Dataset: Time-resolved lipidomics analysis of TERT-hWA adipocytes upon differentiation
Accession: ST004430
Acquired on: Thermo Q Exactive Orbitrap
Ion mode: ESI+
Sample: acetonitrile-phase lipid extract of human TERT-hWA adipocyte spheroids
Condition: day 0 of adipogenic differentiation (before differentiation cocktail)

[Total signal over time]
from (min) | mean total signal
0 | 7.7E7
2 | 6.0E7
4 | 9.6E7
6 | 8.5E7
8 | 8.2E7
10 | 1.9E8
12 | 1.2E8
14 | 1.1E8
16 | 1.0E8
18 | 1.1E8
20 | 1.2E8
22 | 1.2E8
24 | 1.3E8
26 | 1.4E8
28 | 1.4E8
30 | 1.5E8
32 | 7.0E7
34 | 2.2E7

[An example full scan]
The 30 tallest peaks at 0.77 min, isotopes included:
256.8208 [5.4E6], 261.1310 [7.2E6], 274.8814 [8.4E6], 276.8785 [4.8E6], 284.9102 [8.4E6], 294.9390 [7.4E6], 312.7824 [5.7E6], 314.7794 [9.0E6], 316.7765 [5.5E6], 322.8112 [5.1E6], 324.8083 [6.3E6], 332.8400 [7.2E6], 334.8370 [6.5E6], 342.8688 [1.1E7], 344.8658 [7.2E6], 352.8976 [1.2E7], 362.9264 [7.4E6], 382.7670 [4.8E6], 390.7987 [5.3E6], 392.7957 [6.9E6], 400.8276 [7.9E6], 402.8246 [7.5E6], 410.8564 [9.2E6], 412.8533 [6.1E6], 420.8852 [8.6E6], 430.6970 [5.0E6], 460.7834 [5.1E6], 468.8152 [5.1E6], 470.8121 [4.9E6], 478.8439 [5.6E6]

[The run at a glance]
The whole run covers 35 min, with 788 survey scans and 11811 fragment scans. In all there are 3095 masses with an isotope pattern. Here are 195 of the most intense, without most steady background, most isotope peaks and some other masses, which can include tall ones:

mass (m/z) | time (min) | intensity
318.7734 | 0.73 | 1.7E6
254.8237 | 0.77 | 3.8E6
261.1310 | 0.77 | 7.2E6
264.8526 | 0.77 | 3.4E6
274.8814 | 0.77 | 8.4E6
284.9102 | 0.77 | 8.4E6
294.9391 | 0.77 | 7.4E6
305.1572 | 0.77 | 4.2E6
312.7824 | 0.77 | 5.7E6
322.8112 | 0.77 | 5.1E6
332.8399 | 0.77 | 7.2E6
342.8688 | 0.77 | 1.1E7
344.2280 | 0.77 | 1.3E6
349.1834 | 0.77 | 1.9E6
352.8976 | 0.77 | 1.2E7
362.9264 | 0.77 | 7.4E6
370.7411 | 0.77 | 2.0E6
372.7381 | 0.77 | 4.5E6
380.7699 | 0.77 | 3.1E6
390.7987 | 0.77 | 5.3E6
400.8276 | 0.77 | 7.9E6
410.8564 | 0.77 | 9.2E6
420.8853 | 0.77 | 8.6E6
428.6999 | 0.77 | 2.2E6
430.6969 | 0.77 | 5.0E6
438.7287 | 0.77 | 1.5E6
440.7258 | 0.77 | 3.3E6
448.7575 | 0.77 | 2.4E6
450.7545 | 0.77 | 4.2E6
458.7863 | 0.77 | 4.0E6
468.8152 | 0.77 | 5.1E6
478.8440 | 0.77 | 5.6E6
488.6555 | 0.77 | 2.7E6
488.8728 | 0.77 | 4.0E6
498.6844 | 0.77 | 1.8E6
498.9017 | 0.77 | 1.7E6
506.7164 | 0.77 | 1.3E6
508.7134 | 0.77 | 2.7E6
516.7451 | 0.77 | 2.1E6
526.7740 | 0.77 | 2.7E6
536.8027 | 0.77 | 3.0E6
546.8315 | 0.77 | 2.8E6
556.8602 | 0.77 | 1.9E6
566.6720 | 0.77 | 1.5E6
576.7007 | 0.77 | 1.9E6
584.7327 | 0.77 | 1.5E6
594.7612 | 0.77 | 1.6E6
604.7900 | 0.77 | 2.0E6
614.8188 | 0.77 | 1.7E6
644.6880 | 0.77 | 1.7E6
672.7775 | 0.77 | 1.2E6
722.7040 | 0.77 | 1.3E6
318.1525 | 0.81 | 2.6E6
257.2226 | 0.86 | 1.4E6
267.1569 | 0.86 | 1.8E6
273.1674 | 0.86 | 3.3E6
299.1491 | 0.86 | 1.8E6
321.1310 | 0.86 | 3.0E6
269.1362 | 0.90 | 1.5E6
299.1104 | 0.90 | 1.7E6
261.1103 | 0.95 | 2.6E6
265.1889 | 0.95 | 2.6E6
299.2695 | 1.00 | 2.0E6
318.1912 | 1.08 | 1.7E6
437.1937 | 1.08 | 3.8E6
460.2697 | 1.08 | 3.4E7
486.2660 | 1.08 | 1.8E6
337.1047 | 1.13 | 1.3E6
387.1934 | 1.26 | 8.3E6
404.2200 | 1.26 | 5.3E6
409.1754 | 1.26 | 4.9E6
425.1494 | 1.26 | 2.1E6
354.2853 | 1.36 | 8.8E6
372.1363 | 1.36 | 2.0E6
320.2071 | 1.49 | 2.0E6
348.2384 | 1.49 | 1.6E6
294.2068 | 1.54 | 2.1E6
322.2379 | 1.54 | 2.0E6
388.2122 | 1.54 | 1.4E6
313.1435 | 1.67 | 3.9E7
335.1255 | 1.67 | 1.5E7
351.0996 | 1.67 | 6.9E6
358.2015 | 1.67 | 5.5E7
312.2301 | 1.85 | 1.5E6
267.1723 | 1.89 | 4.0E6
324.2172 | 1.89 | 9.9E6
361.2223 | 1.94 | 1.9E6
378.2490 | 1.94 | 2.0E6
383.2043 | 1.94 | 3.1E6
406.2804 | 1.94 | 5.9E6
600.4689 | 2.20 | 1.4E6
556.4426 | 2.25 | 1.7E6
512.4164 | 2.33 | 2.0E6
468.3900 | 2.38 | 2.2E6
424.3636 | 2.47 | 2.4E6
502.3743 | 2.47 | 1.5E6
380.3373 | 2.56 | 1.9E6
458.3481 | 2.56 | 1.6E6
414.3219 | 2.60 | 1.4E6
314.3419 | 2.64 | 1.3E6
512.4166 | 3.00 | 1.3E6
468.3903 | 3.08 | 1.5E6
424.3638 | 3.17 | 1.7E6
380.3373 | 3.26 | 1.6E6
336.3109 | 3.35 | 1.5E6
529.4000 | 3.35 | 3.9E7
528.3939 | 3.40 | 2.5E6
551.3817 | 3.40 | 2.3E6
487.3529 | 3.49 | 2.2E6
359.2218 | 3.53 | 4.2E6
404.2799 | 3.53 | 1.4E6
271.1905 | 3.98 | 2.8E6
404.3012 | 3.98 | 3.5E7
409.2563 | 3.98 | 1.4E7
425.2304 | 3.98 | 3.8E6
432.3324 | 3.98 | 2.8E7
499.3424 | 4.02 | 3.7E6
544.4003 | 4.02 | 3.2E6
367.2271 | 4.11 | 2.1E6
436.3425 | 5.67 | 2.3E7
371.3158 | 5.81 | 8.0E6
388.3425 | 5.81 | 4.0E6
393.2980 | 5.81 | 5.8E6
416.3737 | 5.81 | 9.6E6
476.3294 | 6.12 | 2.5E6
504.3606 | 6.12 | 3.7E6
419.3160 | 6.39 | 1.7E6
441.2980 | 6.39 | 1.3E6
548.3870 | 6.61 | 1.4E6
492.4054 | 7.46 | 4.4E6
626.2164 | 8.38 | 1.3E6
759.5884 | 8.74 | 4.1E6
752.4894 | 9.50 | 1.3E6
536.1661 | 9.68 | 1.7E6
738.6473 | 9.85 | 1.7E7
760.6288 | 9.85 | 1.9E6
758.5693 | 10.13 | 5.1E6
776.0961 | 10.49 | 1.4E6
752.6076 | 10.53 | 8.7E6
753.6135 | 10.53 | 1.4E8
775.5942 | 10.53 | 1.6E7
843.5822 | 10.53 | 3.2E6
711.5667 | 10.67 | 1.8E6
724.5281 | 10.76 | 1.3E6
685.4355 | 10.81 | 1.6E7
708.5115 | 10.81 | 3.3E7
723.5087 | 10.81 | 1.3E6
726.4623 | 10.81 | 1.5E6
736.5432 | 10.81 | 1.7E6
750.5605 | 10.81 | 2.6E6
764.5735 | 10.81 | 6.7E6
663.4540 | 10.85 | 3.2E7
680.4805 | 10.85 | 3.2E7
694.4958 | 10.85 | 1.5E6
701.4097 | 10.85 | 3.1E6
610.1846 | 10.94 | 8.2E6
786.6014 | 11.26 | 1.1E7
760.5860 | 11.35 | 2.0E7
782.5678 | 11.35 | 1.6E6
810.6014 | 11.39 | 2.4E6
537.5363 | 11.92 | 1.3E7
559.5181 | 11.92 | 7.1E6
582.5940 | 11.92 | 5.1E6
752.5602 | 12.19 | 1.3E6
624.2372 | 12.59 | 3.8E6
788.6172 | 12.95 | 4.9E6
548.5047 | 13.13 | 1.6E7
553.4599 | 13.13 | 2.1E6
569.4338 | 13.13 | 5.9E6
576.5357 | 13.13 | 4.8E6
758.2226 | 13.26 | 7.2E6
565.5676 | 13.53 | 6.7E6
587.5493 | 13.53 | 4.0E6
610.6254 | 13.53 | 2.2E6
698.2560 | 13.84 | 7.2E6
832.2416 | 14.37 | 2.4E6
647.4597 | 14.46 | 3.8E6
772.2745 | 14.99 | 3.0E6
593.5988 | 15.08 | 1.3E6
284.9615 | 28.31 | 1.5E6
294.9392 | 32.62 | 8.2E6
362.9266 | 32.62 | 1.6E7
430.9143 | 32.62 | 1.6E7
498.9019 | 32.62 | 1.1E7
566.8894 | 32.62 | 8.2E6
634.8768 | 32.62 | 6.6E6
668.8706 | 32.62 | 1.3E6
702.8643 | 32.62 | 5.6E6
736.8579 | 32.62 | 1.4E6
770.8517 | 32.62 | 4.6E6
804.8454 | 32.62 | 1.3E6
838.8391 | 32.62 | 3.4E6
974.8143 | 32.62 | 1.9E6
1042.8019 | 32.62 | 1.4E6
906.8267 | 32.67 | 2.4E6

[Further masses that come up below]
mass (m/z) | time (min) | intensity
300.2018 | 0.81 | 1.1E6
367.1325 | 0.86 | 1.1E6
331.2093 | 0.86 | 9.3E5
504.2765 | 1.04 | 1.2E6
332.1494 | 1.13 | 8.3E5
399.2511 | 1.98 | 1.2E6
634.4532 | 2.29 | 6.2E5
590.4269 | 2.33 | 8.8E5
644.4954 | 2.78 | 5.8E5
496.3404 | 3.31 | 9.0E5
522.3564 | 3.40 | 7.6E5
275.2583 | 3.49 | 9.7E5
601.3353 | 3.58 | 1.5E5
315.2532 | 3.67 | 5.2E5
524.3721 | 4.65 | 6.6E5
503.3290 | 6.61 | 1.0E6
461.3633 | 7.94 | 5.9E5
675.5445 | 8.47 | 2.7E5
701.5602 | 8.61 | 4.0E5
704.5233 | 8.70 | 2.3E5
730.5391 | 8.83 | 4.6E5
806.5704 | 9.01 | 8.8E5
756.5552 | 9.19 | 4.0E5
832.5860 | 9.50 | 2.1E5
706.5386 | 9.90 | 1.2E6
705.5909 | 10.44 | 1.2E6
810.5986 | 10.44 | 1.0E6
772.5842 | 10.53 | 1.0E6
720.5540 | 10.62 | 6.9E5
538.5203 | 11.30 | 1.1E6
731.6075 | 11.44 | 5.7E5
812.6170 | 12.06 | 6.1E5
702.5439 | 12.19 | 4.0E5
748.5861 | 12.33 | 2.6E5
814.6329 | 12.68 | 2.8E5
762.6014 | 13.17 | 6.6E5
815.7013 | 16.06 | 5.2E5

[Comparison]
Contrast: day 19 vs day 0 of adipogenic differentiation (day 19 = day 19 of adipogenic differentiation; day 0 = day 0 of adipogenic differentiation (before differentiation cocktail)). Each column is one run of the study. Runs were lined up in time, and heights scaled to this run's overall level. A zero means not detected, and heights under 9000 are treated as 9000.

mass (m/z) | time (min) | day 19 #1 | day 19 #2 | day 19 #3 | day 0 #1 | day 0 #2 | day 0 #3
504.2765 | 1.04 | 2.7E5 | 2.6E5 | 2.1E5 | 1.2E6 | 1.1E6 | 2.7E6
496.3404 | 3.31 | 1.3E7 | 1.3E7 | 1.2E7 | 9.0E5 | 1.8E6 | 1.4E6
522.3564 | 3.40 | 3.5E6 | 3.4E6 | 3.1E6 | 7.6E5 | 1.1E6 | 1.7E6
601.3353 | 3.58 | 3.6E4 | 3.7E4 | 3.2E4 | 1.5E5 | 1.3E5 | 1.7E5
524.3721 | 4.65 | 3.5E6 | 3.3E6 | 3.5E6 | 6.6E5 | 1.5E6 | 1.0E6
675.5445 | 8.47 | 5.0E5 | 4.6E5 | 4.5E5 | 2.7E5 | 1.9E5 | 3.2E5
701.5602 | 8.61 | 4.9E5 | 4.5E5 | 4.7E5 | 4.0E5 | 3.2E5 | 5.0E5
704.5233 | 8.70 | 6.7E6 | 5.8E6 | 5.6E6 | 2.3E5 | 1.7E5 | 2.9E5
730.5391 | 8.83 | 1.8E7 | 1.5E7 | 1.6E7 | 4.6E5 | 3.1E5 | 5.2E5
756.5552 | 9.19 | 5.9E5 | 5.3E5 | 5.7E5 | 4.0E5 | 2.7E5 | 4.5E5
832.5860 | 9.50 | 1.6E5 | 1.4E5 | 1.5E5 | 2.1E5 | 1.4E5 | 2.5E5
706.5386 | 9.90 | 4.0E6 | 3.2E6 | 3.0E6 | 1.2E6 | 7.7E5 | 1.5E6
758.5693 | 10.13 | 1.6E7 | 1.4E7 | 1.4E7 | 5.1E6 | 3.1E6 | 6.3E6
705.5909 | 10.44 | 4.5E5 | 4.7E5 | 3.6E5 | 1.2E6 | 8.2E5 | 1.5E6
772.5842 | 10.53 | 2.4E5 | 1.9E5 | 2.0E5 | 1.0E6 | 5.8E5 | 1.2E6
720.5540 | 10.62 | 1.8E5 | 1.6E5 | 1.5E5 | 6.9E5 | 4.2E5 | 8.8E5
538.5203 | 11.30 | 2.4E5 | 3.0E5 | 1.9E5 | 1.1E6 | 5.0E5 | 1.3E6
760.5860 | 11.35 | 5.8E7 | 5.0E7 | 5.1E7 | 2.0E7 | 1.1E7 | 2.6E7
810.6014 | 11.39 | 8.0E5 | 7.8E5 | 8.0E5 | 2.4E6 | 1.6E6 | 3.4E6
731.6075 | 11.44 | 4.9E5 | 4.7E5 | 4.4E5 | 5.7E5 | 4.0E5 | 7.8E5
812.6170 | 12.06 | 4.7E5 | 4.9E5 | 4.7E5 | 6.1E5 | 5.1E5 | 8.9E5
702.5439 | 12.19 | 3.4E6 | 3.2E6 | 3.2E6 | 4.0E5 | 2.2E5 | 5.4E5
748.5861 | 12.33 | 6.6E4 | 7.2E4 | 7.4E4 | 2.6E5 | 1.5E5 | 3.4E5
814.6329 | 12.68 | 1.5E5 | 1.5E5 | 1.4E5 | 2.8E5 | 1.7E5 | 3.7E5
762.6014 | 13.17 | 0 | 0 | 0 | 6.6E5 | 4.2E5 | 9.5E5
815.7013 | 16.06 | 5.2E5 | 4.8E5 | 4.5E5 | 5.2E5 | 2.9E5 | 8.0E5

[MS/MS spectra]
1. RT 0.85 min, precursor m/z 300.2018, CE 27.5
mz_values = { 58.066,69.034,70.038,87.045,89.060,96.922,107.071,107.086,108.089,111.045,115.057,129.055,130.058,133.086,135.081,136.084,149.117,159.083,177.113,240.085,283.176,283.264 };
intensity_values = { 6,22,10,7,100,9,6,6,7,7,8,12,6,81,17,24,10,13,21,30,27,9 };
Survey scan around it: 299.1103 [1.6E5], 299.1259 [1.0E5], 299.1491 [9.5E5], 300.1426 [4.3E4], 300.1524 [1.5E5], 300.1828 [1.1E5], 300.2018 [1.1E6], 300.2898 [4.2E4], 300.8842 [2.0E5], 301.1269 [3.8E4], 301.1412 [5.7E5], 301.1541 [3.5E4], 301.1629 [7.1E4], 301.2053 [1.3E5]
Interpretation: Tentatively Hexaethylene glycol, OCCOCCOCCOCCOCCOCCO (C12H26O7, [M+NH4]+). This scan alone may not settle the call.
Annotated peaks:
- 283.176 = C12H27O7+ (loss of NH3)
- 149.117 = C7H17O3+
- 135.081 = C9H11O+
- 133.086 = C6H13O3+
- 129.055 = C6H9O3+
- 111.045 = C6H7O2+
- 107.086 = C8H11+
- 107.071 = C4H11O3+
- 89.060 = C4H9O2+
- 87.045 = C4H7O2+
- 69.034 = C4H5O+
Chance of each structure for C12H26O7 [M+NH4]+:
- Hexaethylene glycol, OCCOCCOCCOCCOCCOCCO, p=0.53
- not listed, p=0.47

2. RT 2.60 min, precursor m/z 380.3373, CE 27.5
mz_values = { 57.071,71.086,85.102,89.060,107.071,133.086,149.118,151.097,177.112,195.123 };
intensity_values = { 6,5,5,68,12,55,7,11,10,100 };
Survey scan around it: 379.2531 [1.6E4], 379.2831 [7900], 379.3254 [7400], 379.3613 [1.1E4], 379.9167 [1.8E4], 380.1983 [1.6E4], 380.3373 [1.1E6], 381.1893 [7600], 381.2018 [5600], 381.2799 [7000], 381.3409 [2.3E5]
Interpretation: Tentatively 3,6,9,12-Tetraoxatetracosan-1-ol, CCCCCCCCCCCCOCCOCCOCCOCCO or a related isomer (C20H42O5, [M+NH4]+). Class: Organooxygen compounds.
Annotated peaks:
- 195.123 = C8H19O5+
- 151.097 = C6H15O4+
- 149.118 = C7H17O3+
- 107.071 = C4H11O3+
- 85.102 = C6H13+
- 71.086 = C5H11+
- 57.071 = C4H9+

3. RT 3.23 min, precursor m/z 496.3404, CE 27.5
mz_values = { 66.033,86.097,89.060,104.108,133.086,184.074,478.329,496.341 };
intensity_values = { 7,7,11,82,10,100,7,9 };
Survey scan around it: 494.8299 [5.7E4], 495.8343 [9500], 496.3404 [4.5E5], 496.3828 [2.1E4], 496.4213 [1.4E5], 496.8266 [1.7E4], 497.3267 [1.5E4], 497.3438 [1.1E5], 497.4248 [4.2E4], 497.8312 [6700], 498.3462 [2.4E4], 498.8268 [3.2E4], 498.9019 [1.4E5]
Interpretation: LPC 16:0, C24H50NO7P, [M+H]+; lysophosphatidylcholine by its class-specific fragments.
Annotated peaks:
- 496.341 = C24H51NO7P+ (precursor)
- 478.329 = C24H49NO6P+ (loss of H2O)
- 184.074 = C5H15NO4P+
- 104.108 = C5H14NO+
- 86.097 = C5H12N+

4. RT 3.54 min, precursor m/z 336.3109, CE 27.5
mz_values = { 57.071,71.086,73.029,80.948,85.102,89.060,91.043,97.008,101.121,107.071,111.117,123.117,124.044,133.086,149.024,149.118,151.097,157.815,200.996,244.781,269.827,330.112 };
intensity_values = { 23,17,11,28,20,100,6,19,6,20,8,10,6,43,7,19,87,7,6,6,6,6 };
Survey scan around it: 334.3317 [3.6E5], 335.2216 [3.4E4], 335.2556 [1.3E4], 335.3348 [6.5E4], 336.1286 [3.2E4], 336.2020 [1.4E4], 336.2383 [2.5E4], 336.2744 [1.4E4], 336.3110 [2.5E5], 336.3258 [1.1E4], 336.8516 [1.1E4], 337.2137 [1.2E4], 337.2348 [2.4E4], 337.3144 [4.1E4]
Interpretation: Likely Triethylene Glycol Monododecyl Ether, CCCCCCCCCCCCOCCOCCOCCO or a close isomer (C18H38O4, [M+NH4]+).
Annotated peaks:
- 151.097 = C6H15O4+
- 149.118 = C7H17O3+
- 123.117 = C9H15+
- 111.117 = C8H15+
- 107.071 = C4H11O3+
- 85.102 = C6H13+
- 73.029 = C3H5O2+
- 71.086 = C5H11+
- 57.071 = C4H9+

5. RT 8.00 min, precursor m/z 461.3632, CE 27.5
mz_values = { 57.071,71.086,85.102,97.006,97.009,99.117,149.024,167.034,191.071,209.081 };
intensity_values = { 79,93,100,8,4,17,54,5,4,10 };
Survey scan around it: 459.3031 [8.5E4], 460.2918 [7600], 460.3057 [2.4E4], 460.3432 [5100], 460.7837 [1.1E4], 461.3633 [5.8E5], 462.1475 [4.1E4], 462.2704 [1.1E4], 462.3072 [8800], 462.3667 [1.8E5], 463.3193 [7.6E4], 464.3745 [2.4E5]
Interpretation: Tentatively CC(C)CCCCCCCCOC(=O)c1ccccc1C(=O)OCCCCCCCC(C)C or a related isomer (C29H48O4, [M+H]+).
Annotated peaks:
- 209.081 = C11H13O4+
- 191.071 = C11H11O3+
- 167.034 = C8H7O4+
- 149.024 = C8H5O3+
- 99.117 = C7H15+
- 85.102 = C6H13+
- 71.086 = C5H11+
- 57.071 = C4H9+
Chance of each structure for C29H48O4 [M+H]+:
- CC(C)CCCCCCCCOC(=O)c1ccccc1C(=O)OCCCCCCCC(C)C, p=0.16
- 1-O-decyl 2-O-undecyl benzene-1,2-dicarboxylate, CCCCCCCCCCCOC(=O)c1ccccc1C(=O)OCCCCCCCCCC, p=0.08
- CC(C)CCCCCCCCCCOC(=O)c1ccccc1C(=O)OCCCCCC(C)C, p=0.05
- 1-O-decyl 2-O-(9-methyldecyl) benzene-1,2-dicarboxylate, CCCCCCCCCCOC(=O)c1ccccc1C(=O)OCCCCCCCCC(C)C, p=0.04
- 2-O-(8-methylnonyl) 1-O-undecyl benzene-1,2-dicarboxylate, CCCCCCCCCCCOC(=O)c1ccccc1C(=O)OCCCCCCCC(C)C, p=0.03
- not listed, p=0.64

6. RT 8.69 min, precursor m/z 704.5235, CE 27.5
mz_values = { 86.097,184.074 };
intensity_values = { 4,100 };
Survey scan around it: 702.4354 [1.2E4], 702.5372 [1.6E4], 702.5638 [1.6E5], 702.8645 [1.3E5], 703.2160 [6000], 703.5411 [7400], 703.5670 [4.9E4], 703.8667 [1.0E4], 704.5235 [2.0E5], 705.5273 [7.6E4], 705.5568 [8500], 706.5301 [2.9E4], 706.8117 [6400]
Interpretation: [M+H]+ of PC 30:1, C38H74NO8P (rule-based lipid annotation).
Annotated peaks:
- 184.074 = C5H15NO4P+
- 86.097 = C5H12N+

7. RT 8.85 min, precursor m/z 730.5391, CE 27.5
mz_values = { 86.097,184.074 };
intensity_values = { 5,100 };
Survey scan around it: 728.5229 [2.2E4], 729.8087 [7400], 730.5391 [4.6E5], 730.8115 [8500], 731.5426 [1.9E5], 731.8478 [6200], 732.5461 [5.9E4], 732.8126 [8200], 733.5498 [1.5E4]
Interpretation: phosphatidylcholine; PC 32:2; C40H76NO8P; [M+H]+.
Annotated peaks:
- 184.074 = C5H15NO4P+
- 86.097 = C5H12N+

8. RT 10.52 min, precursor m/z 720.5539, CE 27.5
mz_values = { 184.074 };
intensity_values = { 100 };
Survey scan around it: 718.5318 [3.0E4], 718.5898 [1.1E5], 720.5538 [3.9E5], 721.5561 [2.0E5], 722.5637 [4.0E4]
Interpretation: Level 3: PC 31:0 | C39H78NO8P | [M+H]+. Sum composition; the individual chains are not resolved.
Annotated peaks:
- 184.074 = C5H15NO4P+

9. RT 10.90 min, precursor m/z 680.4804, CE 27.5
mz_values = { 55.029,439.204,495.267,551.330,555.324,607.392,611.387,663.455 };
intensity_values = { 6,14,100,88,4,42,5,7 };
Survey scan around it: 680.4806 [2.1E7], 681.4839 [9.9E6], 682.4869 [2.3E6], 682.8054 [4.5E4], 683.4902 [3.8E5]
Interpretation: Tentatively Tris(2,4-di-tert-butylphenyl)phosphate, CC(C)(C)c1ccc(OP(=O)(Oc2ccc(C(C)(C)C)cc2C(C)(C)C)Oc2ccc(C(C)(C)C)cc2C(C)(C)C)c(C(C)(C)C)c1 (C42H63O4P, [M+NH4]+).
Annotated peaks:
- 663.455 = C42H64O4P+ (loss of NH3)
- 607.392 = C38H56O4P+ (loss of C4H11N)
- 551.330 = C34H48O4P+
- 495.267 = C30H40O4P+
- 439.204 = C26H32O4P+
Chance of each structure for C42H63O4P [M+NH4]+:
- Tris(2,4-di-tert-butylphenyl)phosphate, CC(C)(C)c1ccc(OP(=O)(Oc2ccc(C(C)(C)C)cc2C(C)(C)C)Oc2ccc(C(C)(C)C)cc2C(C)(C)C)c(C(C)(C)C)c1, p=0.64
- not listed, p=0.36

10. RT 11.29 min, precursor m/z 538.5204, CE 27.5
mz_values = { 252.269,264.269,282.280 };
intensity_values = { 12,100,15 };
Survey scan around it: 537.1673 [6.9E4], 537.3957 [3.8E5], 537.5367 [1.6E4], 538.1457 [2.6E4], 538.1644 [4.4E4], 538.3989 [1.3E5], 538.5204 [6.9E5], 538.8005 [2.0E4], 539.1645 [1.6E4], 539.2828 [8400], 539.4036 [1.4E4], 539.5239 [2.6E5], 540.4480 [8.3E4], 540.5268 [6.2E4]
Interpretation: Fragments are those of a ceramide. Mass fits Cer 18:1;O2/16:0, C34H67NO3, as [M+H]+.
Annotated peaks:
- 282.280 = C18H36NO+
- 264.269 = C18H34N+
- 252.269 = C17H34N+

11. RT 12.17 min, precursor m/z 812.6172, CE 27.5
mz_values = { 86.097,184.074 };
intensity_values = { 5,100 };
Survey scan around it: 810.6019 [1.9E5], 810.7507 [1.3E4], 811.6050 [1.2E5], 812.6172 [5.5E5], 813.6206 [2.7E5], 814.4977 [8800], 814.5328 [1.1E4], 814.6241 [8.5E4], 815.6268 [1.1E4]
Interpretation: [M+H]+ of PC 38:3, C46H86NO8P.
Annotated peaks:
- 184.074 = C5H15NO4P+
- 86.097 = C5H12N+

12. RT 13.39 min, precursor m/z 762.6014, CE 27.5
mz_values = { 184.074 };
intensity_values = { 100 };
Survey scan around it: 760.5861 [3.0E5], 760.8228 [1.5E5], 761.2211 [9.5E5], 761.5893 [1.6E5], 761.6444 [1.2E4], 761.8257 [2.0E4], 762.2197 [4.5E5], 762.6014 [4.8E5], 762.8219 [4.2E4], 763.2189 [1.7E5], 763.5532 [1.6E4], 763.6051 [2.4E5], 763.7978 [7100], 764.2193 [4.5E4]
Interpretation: [M+H]+ of PC 34:0, C42H84NO8P.
Annotated peaks:
- 184.074 = C5H15NO4P+

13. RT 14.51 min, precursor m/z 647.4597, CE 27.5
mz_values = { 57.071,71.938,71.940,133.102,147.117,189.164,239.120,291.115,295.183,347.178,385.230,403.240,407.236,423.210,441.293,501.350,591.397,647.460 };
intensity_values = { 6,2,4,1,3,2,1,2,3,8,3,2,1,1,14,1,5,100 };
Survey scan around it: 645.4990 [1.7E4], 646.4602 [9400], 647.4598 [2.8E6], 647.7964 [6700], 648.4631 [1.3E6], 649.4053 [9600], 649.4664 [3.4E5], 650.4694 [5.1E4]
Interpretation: Tentatively Irgafos 168, CC(C)(C)c1ccc(OP(Oc2ccc(C(C)(C)C)cc2C(C)(C)C)Oc2ccc(C(C)(C)C)cc2C(C)(C)C)c(C(C)(C)C)c1 (C42H63O3P, [M+H]+). Class: Benzene and substituted derivatives.
Annotated peaks:
- 647.460 = C42H64O3P+ (precursor)
- 591.397 = C38H56O3P+ (loss of C4H8)
- 501.350 = C31H50O3P+
- 423.210 = C26H32O3P+
- 403.240 = C24H36O3P+
- 347.178 = C20H28O3P+
- 291.115 = C16H20O3P+
- 189.164 = C14H21+
- 147.117 = C11H15+
- 133.102 = C10H13+
- 57.071 = C4H9+
Chance of each structure for C42H63O3P [M+H]+:
- Irgafos 168, CC(C)(C)c1ccc(OP(Oc2ccc(C(C)(C)C)cc2C(C)(C)C)Oc2ccc(C(C)(C)C)cc2C(C)(C)C)c(C(C)(C)C)c1, p=0.61
- tris(3,5-ditert-butylphenyl) phosphite, CC(C)(C)c1cc(OP(Oc2cc(C(C)(C)C)cc(C(C)(C)C)c2)Oc2cc(C(C)(C)C)cc(C(C)(C)C)c2)cc(C(C)(C)C)c1, p=0.07
- not listed, p=0.32

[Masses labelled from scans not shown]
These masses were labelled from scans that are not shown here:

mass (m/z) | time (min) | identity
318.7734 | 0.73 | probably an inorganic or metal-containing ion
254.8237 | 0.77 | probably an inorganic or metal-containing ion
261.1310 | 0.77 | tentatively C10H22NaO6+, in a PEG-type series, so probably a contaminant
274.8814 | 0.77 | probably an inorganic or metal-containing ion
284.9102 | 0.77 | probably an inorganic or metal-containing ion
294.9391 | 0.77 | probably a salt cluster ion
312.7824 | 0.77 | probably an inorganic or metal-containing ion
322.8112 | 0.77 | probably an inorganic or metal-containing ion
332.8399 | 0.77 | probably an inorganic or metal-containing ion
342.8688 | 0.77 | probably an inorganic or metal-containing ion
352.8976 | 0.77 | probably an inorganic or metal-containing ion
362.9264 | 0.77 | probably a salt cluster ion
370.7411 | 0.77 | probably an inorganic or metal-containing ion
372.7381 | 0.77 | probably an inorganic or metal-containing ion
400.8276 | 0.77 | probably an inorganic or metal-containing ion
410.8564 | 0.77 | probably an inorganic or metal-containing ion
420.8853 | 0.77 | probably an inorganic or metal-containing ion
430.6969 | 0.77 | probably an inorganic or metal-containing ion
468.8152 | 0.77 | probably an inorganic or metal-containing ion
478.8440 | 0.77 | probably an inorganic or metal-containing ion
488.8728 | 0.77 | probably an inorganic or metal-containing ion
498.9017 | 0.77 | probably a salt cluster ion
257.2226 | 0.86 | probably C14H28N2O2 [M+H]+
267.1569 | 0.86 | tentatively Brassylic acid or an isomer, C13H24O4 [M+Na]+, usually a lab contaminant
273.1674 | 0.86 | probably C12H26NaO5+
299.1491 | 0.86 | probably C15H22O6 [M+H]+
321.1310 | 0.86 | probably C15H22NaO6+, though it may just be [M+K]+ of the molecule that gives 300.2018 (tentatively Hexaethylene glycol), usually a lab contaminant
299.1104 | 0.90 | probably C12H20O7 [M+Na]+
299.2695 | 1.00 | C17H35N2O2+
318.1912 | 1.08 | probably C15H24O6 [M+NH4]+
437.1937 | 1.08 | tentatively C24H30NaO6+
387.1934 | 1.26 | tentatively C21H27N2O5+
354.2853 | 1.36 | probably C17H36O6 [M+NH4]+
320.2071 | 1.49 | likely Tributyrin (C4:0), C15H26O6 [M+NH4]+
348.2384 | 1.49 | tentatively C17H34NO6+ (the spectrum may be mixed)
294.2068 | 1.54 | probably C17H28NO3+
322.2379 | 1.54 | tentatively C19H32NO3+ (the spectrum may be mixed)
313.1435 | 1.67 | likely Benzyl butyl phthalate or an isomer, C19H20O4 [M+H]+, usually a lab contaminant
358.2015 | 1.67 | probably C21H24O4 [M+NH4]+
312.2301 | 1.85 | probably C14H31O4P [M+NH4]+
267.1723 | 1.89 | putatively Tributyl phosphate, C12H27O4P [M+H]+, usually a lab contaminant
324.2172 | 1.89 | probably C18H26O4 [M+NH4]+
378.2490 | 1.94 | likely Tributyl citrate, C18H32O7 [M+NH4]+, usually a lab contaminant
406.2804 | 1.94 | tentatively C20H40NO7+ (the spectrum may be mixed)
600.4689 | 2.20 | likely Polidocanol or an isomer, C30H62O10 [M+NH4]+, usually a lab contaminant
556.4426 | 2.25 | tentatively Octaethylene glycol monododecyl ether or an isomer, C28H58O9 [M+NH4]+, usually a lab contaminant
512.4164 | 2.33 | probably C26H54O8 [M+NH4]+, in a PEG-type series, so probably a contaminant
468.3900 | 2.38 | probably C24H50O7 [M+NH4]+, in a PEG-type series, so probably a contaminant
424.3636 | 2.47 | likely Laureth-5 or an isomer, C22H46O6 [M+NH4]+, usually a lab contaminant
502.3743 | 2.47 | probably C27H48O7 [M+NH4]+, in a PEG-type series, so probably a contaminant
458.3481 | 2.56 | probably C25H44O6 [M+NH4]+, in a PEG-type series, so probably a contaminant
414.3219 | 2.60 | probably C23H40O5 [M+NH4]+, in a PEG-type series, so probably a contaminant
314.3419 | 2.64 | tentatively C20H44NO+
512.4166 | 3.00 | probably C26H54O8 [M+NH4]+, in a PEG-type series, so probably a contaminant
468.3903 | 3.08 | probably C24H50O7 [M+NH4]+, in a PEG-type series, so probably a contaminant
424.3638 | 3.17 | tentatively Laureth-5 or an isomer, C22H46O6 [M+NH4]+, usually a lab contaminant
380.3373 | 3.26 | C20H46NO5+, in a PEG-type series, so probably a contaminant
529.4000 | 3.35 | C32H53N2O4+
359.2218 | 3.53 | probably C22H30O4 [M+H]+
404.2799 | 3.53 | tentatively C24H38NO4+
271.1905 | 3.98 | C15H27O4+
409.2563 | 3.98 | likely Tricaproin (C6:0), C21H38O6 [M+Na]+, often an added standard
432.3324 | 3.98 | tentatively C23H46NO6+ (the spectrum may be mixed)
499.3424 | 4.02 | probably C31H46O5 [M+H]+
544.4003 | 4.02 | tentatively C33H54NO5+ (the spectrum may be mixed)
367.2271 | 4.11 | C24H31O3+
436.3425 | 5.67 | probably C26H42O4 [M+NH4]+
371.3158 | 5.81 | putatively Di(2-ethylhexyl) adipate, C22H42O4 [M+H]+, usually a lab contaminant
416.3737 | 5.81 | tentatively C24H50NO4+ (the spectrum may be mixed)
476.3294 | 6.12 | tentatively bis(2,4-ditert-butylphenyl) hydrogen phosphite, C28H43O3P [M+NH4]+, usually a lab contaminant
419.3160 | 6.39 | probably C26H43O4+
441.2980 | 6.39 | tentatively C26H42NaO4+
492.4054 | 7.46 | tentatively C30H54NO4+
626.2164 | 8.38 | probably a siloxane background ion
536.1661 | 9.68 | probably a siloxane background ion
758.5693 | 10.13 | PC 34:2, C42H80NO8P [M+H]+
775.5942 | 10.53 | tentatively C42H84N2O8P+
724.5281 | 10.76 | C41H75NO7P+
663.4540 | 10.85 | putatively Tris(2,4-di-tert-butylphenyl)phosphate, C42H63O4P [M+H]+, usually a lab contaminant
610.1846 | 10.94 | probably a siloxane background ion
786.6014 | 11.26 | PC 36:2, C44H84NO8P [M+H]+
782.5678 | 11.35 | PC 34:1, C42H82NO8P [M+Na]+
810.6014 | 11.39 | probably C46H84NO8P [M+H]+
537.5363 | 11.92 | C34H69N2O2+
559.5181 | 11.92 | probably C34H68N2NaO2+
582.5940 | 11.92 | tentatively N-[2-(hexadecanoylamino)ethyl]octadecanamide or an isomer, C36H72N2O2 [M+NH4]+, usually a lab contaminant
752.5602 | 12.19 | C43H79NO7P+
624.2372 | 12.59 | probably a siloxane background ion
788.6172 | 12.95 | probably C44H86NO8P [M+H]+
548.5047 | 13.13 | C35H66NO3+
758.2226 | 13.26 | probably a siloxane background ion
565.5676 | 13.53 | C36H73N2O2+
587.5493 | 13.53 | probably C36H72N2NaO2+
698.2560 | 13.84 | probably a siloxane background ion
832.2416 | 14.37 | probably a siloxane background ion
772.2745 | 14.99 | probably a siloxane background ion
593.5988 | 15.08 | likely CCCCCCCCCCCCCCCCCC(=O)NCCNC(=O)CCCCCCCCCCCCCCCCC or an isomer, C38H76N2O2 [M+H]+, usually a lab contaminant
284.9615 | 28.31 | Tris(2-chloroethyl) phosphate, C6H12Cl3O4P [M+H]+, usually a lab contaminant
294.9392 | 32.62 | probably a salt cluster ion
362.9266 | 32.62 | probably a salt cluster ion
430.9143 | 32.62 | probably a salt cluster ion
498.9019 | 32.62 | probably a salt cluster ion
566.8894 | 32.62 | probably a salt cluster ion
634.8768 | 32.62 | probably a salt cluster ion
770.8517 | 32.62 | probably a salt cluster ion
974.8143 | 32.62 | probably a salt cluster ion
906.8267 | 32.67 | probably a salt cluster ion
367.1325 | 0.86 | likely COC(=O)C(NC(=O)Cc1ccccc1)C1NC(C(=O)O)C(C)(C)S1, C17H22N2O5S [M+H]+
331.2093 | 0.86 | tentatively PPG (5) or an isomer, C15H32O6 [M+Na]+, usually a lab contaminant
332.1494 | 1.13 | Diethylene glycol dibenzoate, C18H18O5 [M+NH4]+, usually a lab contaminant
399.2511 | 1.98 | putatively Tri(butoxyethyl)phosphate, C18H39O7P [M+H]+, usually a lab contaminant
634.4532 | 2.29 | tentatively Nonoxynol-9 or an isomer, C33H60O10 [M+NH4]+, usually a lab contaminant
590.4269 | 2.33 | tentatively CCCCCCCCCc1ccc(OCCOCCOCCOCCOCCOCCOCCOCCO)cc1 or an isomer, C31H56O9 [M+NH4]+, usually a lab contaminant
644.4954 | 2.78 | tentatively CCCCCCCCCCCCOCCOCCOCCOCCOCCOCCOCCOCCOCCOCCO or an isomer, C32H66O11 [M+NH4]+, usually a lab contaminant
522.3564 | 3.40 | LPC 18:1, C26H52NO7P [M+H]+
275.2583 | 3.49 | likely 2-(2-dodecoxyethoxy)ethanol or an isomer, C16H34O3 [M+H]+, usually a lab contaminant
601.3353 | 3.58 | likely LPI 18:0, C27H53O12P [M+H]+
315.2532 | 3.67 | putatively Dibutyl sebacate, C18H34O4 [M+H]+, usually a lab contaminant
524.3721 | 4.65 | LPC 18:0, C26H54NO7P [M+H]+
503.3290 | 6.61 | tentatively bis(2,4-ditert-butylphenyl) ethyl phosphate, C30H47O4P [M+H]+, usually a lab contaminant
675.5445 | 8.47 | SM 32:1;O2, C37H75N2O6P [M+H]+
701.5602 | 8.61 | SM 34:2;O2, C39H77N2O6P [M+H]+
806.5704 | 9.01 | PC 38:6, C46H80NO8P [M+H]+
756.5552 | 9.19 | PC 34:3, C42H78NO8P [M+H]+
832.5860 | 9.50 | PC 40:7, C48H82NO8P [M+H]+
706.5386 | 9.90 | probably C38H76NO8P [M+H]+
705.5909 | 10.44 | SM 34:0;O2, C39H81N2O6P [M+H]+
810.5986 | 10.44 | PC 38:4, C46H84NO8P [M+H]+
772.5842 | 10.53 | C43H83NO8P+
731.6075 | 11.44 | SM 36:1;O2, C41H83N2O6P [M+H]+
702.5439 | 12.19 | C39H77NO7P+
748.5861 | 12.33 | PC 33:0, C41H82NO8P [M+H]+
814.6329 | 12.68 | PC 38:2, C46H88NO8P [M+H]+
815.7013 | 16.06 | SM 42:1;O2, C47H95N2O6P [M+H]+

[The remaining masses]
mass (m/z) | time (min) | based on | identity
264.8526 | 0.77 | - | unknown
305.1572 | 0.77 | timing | probably [M+Na]+ of the molecule that gives 300.2018 (tentatively Hexaethylene glycol), usually a lab contaminant
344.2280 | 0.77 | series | likely an ethoxylated polymer, one of a series 44.026 Da apart in neutral mass
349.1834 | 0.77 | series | likely an ethoxylated polymer, one of a series 44.026 Da apart in neutral mass
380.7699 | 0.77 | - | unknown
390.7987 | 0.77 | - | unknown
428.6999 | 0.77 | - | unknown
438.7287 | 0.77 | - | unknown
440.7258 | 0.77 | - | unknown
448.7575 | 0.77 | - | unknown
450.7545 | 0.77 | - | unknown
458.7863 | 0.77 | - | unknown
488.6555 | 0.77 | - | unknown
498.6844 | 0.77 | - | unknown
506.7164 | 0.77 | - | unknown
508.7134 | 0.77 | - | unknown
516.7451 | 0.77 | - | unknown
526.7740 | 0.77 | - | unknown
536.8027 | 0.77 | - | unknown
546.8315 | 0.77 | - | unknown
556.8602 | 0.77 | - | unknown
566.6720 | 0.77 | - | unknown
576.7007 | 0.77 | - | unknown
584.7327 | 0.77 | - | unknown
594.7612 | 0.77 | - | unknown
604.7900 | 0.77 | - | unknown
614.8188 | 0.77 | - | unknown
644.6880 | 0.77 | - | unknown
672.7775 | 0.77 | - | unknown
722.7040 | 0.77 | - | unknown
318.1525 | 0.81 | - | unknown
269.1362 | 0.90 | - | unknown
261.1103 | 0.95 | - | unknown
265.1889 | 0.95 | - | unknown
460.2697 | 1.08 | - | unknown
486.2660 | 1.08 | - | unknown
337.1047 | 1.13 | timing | probably [M+Na]+ of the molecule that gives 332.1494 (Diethylene glycol dibenzoate), usually a lab contaminant
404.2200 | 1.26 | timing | probably [M+NH4]+ of the molecule that gives 387.1934 (tentatively C21H26N2O5)
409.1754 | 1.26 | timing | probably [M+Na]+ of the molecule that gives 387.1934 (tentatively C21H26N2O5)
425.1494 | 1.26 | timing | probably [M+K]+ of the molecule that gives 387.1934 (tentatively C21H26N2O5)
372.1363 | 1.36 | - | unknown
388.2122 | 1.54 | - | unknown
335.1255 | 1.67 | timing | probably [M+Na]+ of the molecule that gives 313.1435 (likely Benzyl butyl phthalate or an isomer), usually a lab contaminant
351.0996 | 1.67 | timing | probably [M+K]+ of the molecule that gives 313.1435 (likely Benzyl butyl phthalate or an isomer), usually a lab contaminant
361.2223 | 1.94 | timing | probably [M+H]+ of the molecule that gives 378.2490 (likely Tributyl citrate), usually a lab contaminant
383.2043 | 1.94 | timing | probably [M+Na]+ of the molecule that gives 378.2490 (likely Tributyl citrate), usually a lab contaminant
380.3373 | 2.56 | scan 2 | tentatively 3,6,9,12-Tetraoxatetracosan-1-ol or an isomer, C20H42O5 [M+NH4]+, usually a lab contaminant
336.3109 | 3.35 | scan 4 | likely Triethylene Glycol Monododecyl Ether or an isomer, C18H38O4 [M+NH4]+, usually a lab contaminant
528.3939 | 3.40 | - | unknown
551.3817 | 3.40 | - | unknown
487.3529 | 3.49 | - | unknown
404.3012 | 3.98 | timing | probably [M+NH4]+ of the molecule that gives 409.2563 (likely Tricaproin (C6:0)), often an added standard
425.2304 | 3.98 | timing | probably [M+K]+ of the molecule that gives 409.2563 (likely Tricaproin (C6:0)), often an added standard
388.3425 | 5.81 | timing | probably [M+NH4]+ of the molecule that gives 371.3158 (putatively Di(2-ethylhexyl) adipate), usually a lab contaminant
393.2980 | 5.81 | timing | probably [M+Na]+ of the molecule that gives 371.3158 (putatively Di(2-ethylhexyl) adipate), usually a lab contaminant
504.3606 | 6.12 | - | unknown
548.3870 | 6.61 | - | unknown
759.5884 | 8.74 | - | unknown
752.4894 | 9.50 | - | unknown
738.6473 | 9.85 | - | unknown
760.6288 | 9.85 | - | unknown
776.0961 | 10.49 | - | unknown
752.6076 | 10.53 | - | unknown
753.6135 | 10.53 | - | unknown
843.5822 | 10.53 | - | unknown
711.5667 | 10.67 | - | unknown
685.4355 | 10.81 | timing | probably [M+Na]+ of the molecule that gives 663.4540 (putatively Tris(2,4-di-tert-butylphenyl)phosphate), usually a lab contaminant
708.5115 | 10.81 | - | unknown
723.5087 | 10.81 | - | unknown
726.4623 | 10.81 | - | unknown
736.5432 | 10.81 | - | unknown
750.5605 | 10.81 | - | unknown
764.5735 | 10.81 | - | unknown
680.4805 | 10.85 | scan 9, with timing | probably [M+NH4]+ of the molecule that gives 663.4540 (putatively Tris(2,4-di-tert-butylphenyl)phosphate), usually a lab contaminant
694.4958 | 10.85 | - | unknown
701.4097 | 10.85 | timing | probably [M+K]+ of the molecule that gives 663.4540 (putatively Tris(2,4-di-tert-butylphenyl)phosphate), usually a lab contaminant
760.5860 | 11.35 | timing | probably [M+H]+ of the molecule that gives 782.5678 (PC 34:1)
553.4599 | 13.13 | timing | probably [M+Na]+ of the molecule that gives 548.5047 (C35H62O3)
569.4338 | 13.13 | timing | probably [M+K]+ of the molecule that gives 548.5047 (C35H62O3)
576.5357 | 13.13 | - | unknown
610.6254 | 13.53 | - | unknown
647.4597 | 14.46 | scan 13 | tentatively Irgafos 168, C42H63O3P [M+H]+, usually a lab contaminant
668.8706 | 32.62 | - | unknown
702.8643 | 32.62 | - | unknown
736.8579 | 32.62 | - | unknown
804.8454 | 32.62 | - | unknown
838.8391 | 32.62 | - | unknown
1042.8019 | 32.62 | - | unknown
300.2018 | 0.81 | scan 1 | tentatively Hexaethylene glycol, C12H26O7 [M+NH4]+, usually a lab contaminant
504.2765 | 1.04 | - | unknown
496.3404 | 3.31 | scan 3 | LPC 16:0, C24H50NO7P [M+H]+
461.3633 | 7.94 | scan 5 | tentatively CC(C)CCCCCCCCOC(=O)c1ccccc1C(=O)OCCCCCCCC(C)C or an isomer, C29H48O4 [M+H]+, usually a lab contaminant
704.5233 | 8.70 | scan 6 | PC 30:1, C38H74NO8P [M+H]+
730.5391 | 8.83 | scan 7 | PC 32:2, C40H76NO8P [M+H]+
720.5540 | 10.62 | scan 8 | PC 31:0, C39H78NO8P [M+H]+
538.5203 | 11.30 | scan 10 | Cer 18:1;O2/16:0, C34H67NO3 [M+H]+
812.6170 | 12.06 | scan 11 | PC 38:3, C46H86NO8P [M+H]+
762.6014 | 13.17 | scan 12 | PC 34:0, C42H84NO8P [M+H]+

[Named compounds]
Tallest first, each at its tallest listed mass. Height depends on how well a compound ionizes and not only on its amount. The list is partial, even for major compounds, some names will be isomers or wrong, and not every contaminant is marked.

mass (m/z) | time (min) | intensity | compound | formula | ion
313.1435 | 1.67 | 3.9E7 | likely Benzyl butyl phthalate or an isomer, usually a lab contaminant | C19H20O4 | [M+H]+
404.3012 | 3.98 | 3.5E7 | likely Tricaproin (C6:0), often an added standard | C21H38O6 | probably [M+NH4]+
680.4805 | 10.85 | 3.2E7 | putatively Tris(2,4-di-tert-butylphenyl)phosphate, usually a lab contaminant | C42H63O4P | probably [M+NH4]+
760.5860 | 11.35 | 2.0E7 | PC 34:1 | C42H82NO8P | probably [M+H]+
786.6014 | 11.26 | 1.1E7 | PC 36:2 | C44H84NO8P | [M+H]+
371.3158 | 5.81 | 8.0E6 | putatively Di(2-ethylhexyl) adipate, usually a lab contaminant | C22H42O4 | [M+H]+
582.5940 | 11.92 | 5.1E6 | tentatively N-[2-(hexadecanoylamino)ethyl]octadecanamide or an isomer, usually a lab contaminant | C36H72N2O2 | [M+NH4]+
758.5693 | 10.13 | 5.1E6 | PC 34:2 | C42H80NO8P | [M+H]+
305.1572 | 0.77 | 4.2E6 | tentatively Hexaethylene glycol, usually a lab contaminant | C12H26O7 | probably [M+Na]+
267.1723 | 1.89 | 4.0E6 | putatively Tributyl phosphate, usually a lab contaminant | C12H27O4P | [M+H]+
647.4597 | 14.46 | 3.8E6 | tentatively Irgafos 168, usually a lab contaminant | C42H63O3P | [M+H]+
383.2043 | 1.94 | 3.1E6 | likely Tributyl citrate, usually a lab contaminant | C18H32O7 | probably [M+Na]+
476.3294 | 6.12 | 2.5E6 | tentatively bis(2,4-ditert-butylphenyl) hydrogen phosphite, usually a lab contaminant | C28H43O3P | [M+NH4]+
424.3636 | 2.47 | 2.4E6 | likely Laureth-5 or an isomer, usually a lab contaminant | C22H46O6 | [M+NH4]+
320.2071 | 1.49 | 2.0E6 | likely Tributyrin (C4:0) | C15H26O6 | [M+NH4]+
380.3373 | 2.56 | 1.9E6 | tentatively 3,6,9,12-Tetraoxatetracosan-1-ol or an isomer, usually a lab contaminant | C20H42O5 | [M+NH4]+
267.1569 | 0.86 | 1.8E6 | tentatively Brassylic acid or an isomer, usually a lab contaminant | C13H24O4 | [M+Na]+
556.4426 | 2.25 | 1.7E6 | tentatively Octaethylene glycol monododecyl ether or an isomer, usually a lab contaminant | C28H58O9 | [M+NH4]+
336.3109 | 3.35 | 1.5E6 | likely Triethylene Glycol Monododecyl Ether or an isomer, usually a lab contaminant | C18H38O4 | [M+NH4]+
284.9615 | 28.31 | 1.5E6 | Tris(2-chloroethyl) phosphate, usually a lab contaminant | C6H12Cl3O4P | [M+H]+
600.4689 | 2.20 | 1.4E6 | likely Polidocanol or an isomer, usually a lab contaminant | C30H62O10 | [M+NH4]+
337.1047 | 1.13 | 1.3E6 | Diethylene glycol dibenzoate, usually a lab contaminant | C18H18O5 | probably [M+Na]+
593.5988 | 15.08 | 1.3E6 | likely CCCCCCCCCCCCCCCCCC(=O)NCCNC(=O)CCCCCCCCCCCCCCCCC or an isomer, usually a lab contaminant | C38H76N2O2 | [M+H]+
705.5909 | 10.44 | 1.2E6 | SM 34:0;O2 | C39H81N2O6P | [M+H]+
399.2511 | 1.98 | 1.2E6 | putatively Tri(butoxyethyl)phosphate, usually a lab contaminant | C18H39O7P | [M+H]+
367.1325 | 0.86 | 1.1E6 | likely COC(=O)C(NC(=O)Cc1ccccc1)C1NC(C(=O)O)C(C)(C)S1 | C17H22N2O5S | [M+H]+
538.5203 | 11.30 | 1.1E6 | Cer 18:1;O2/16:0 | C34H67NO3 | [M+H]+
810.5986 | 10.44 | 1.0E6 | PC 38:4 | C46H84NO8P | [M+H]+
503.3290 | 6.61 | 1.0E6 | tentatively bis(2,4-ditert-butylphenyl) ethyl phosphate, usually a lab contaminant | C30H47O4P | [M+H]+
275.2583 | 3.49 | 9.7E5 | likely 2-(2-dodecoxyethoxy)ethanol or an isomer, usually a lab contaminant | C16H34O3 | [M+H]+
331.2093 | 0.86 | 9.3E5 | tentatively PPG (5) or an isomer, usually a lab contaminant | C15H32O6 | [M+Na]+
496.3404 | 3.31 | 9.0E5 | LPC 16:0 | C24H50NO7P | [M+H]+
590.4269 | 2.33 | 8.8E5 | tentatively CCCCCCCCCc1ccc(OCCOCCOCCOCCOCCOCCOCCOCCO)cc1 or an isomer, usually a lab contaminant | C31H56O9 | [M+NH4]+
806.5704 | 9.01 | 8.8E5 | PC 38:6 | C46H80NO8P | [M+H]+
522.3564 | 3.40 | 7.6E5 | LPC 18:1 | C26H52NO7P | [M+H]+
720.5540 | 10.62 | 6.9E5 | PC 31:0 | C39H78NO8P | [M+H]+
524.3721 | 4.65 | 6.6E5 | LPC 18:0 | C26H54NO7P | [M+H]+
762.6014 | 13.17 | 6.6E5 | PC 34:0 | C42H84NO8P | [M+H]+
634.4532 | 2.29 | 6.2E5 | tentatively Nonoxynol-9 or an isomer, usually a lab contaminant | C33H60O10 | [M+NH4]+
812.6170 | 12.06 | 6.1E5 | PC 38:3 | C46H86NO8P | [M+H]+
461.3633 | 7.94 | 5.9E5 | tentatively CC(C)CCCCCCCCOC(=O)c1ccccc1C(=O)OCCCCCCCC(C)C or an isomer, usually a lab contaminant | C29H48O4 | [M+H]+
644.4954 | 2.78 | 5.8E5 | tentatively CCCCCCCCCCCCOCCOCCOCCOCCOCCOCCOCCOCCOCCOCCO or an isomer, usually a lab contaminant | C32H66O11 | [M+NH4]+
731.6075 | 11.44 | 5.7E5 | SM 36:1;O2 | C41H83N2O6P | [M+H]+
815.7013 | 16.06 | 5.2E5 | SM 42:1;O2 | C47H95N2O6P | [M+H]+
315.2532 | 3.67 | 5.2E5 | putatively Dibutyl sebacate, usually a lab contaminant | C18H34O4 | [M+H]+

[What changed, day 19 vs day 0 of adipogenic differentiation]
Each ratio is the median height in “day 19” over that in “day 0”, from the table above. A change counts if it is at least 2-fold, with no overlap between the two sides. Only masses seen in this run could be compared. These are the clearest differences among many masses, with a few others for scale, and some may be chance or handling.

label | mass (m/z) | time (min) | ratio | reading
PC 32:2, C40H76NO8P [M+H]+ | 730.5391 | 8.83 | 35 | higher in day 19
PC 30:1, C38H74NO8P [M+H]+ | 704.5233 | 8.70 | 25 | higher in day 19
LPC 16:0, C24H50NO7P [M+H]+ | 496.3404 | 3.31 | 9.3 | higher in day 19
C39H77NO7P+ | 702.5439 | 12.19 | 8 | higher in day 19
LPC 18:0, C26H54NO7P [M+H]+ | 524.3721 | 4.65 | 3.5 | higher in day 19
LPC 18:1, C26H52NO7P [M+H]+ | 522.3564 | 3.40 | 3.1 | higher in day 19
PC 34:2, C42H80NO8P [M+H]+ | 758.5693 | 10.13 | 2.7 | higher in day 19
probably C38H76NO8P [M+H]+ | 706.5386 | 9.90 | 2.7 | higher in day 19
probably [M+H]+ of the molecule that gives 782.5678 (PC 34:1) | 760.5860 | 11.35 | 2.5 | higher in day 19
SM 32:1;O2, C37H75N2O6P [M+H]+ | 675.5445 | 8.47 | 1.7 | no clear change
PC 34:3, C42H78NO8P [M+H]+ | 756.5552 | 9.19 | 1.4 | no clear change
SM 34:2;O2, C39H77N2O6P [M+H]+ | 701.5602 | 8.61 | 1.2 | no clear change
SM 42:1;O2, C47H95N2O6P [M+H]+ | 815.7013 | 16.06 | 0.92 | no clear change
SM 36:1;O2, C41H83N2O6P [M+H]+ | 731.6075 | 11.44 | 0.82 | no clear change
PC 38:3, C46H86NO8P [M+H]+ | 812.6170 | 12.06 | 0.77 | no clear change
PC 40:7, C48H82NO8P [M+H]+ | 832.5860 | 9.50 | 0.71 | no clear change
PC 38:2, C46H88NO8P [M+H]+ | 814.6329 | 12.68 | 0.54 | no clear change
SM 34:0;O2, C39H81N2O6P [M+H]+ | 705.5909 | 10.44 | 0.38 | lower in day 19
probably C46H84NO8P [M+H]+ | 810.6014 | 11.39 | 0.33 | lower in day 19
PC 33:0, C41H82NO8P [M+H]+ | 748.5861 | 12.33 | 0.28 | lower in day 19
likely LPI 18:0, C27H53O12P [M+H]+ | 601.3353 | 3.58 | 0.24 | lower in day 19
PC 31:0, C39H78NO8P [M+H]+ | 720.5540 | 10.62 | 0.23 | lower in day 19
Cer 18:1;O2/16:0, C34H67NO3 [M+H]+ | 538.5203 | 11.30 | 0.22 | lower in day 19
unknown | 504.2765 | 1.04 | 0.22 | lower in day 19
C43H83NO8P+ | 772.5842 | 10.53 | 0.2 | lower in day 19
PC 34:0, C42H84NO8P [M+H]+ | 762.6014 | 13.17 | under 0.014 | lower in day 19, where it was not detected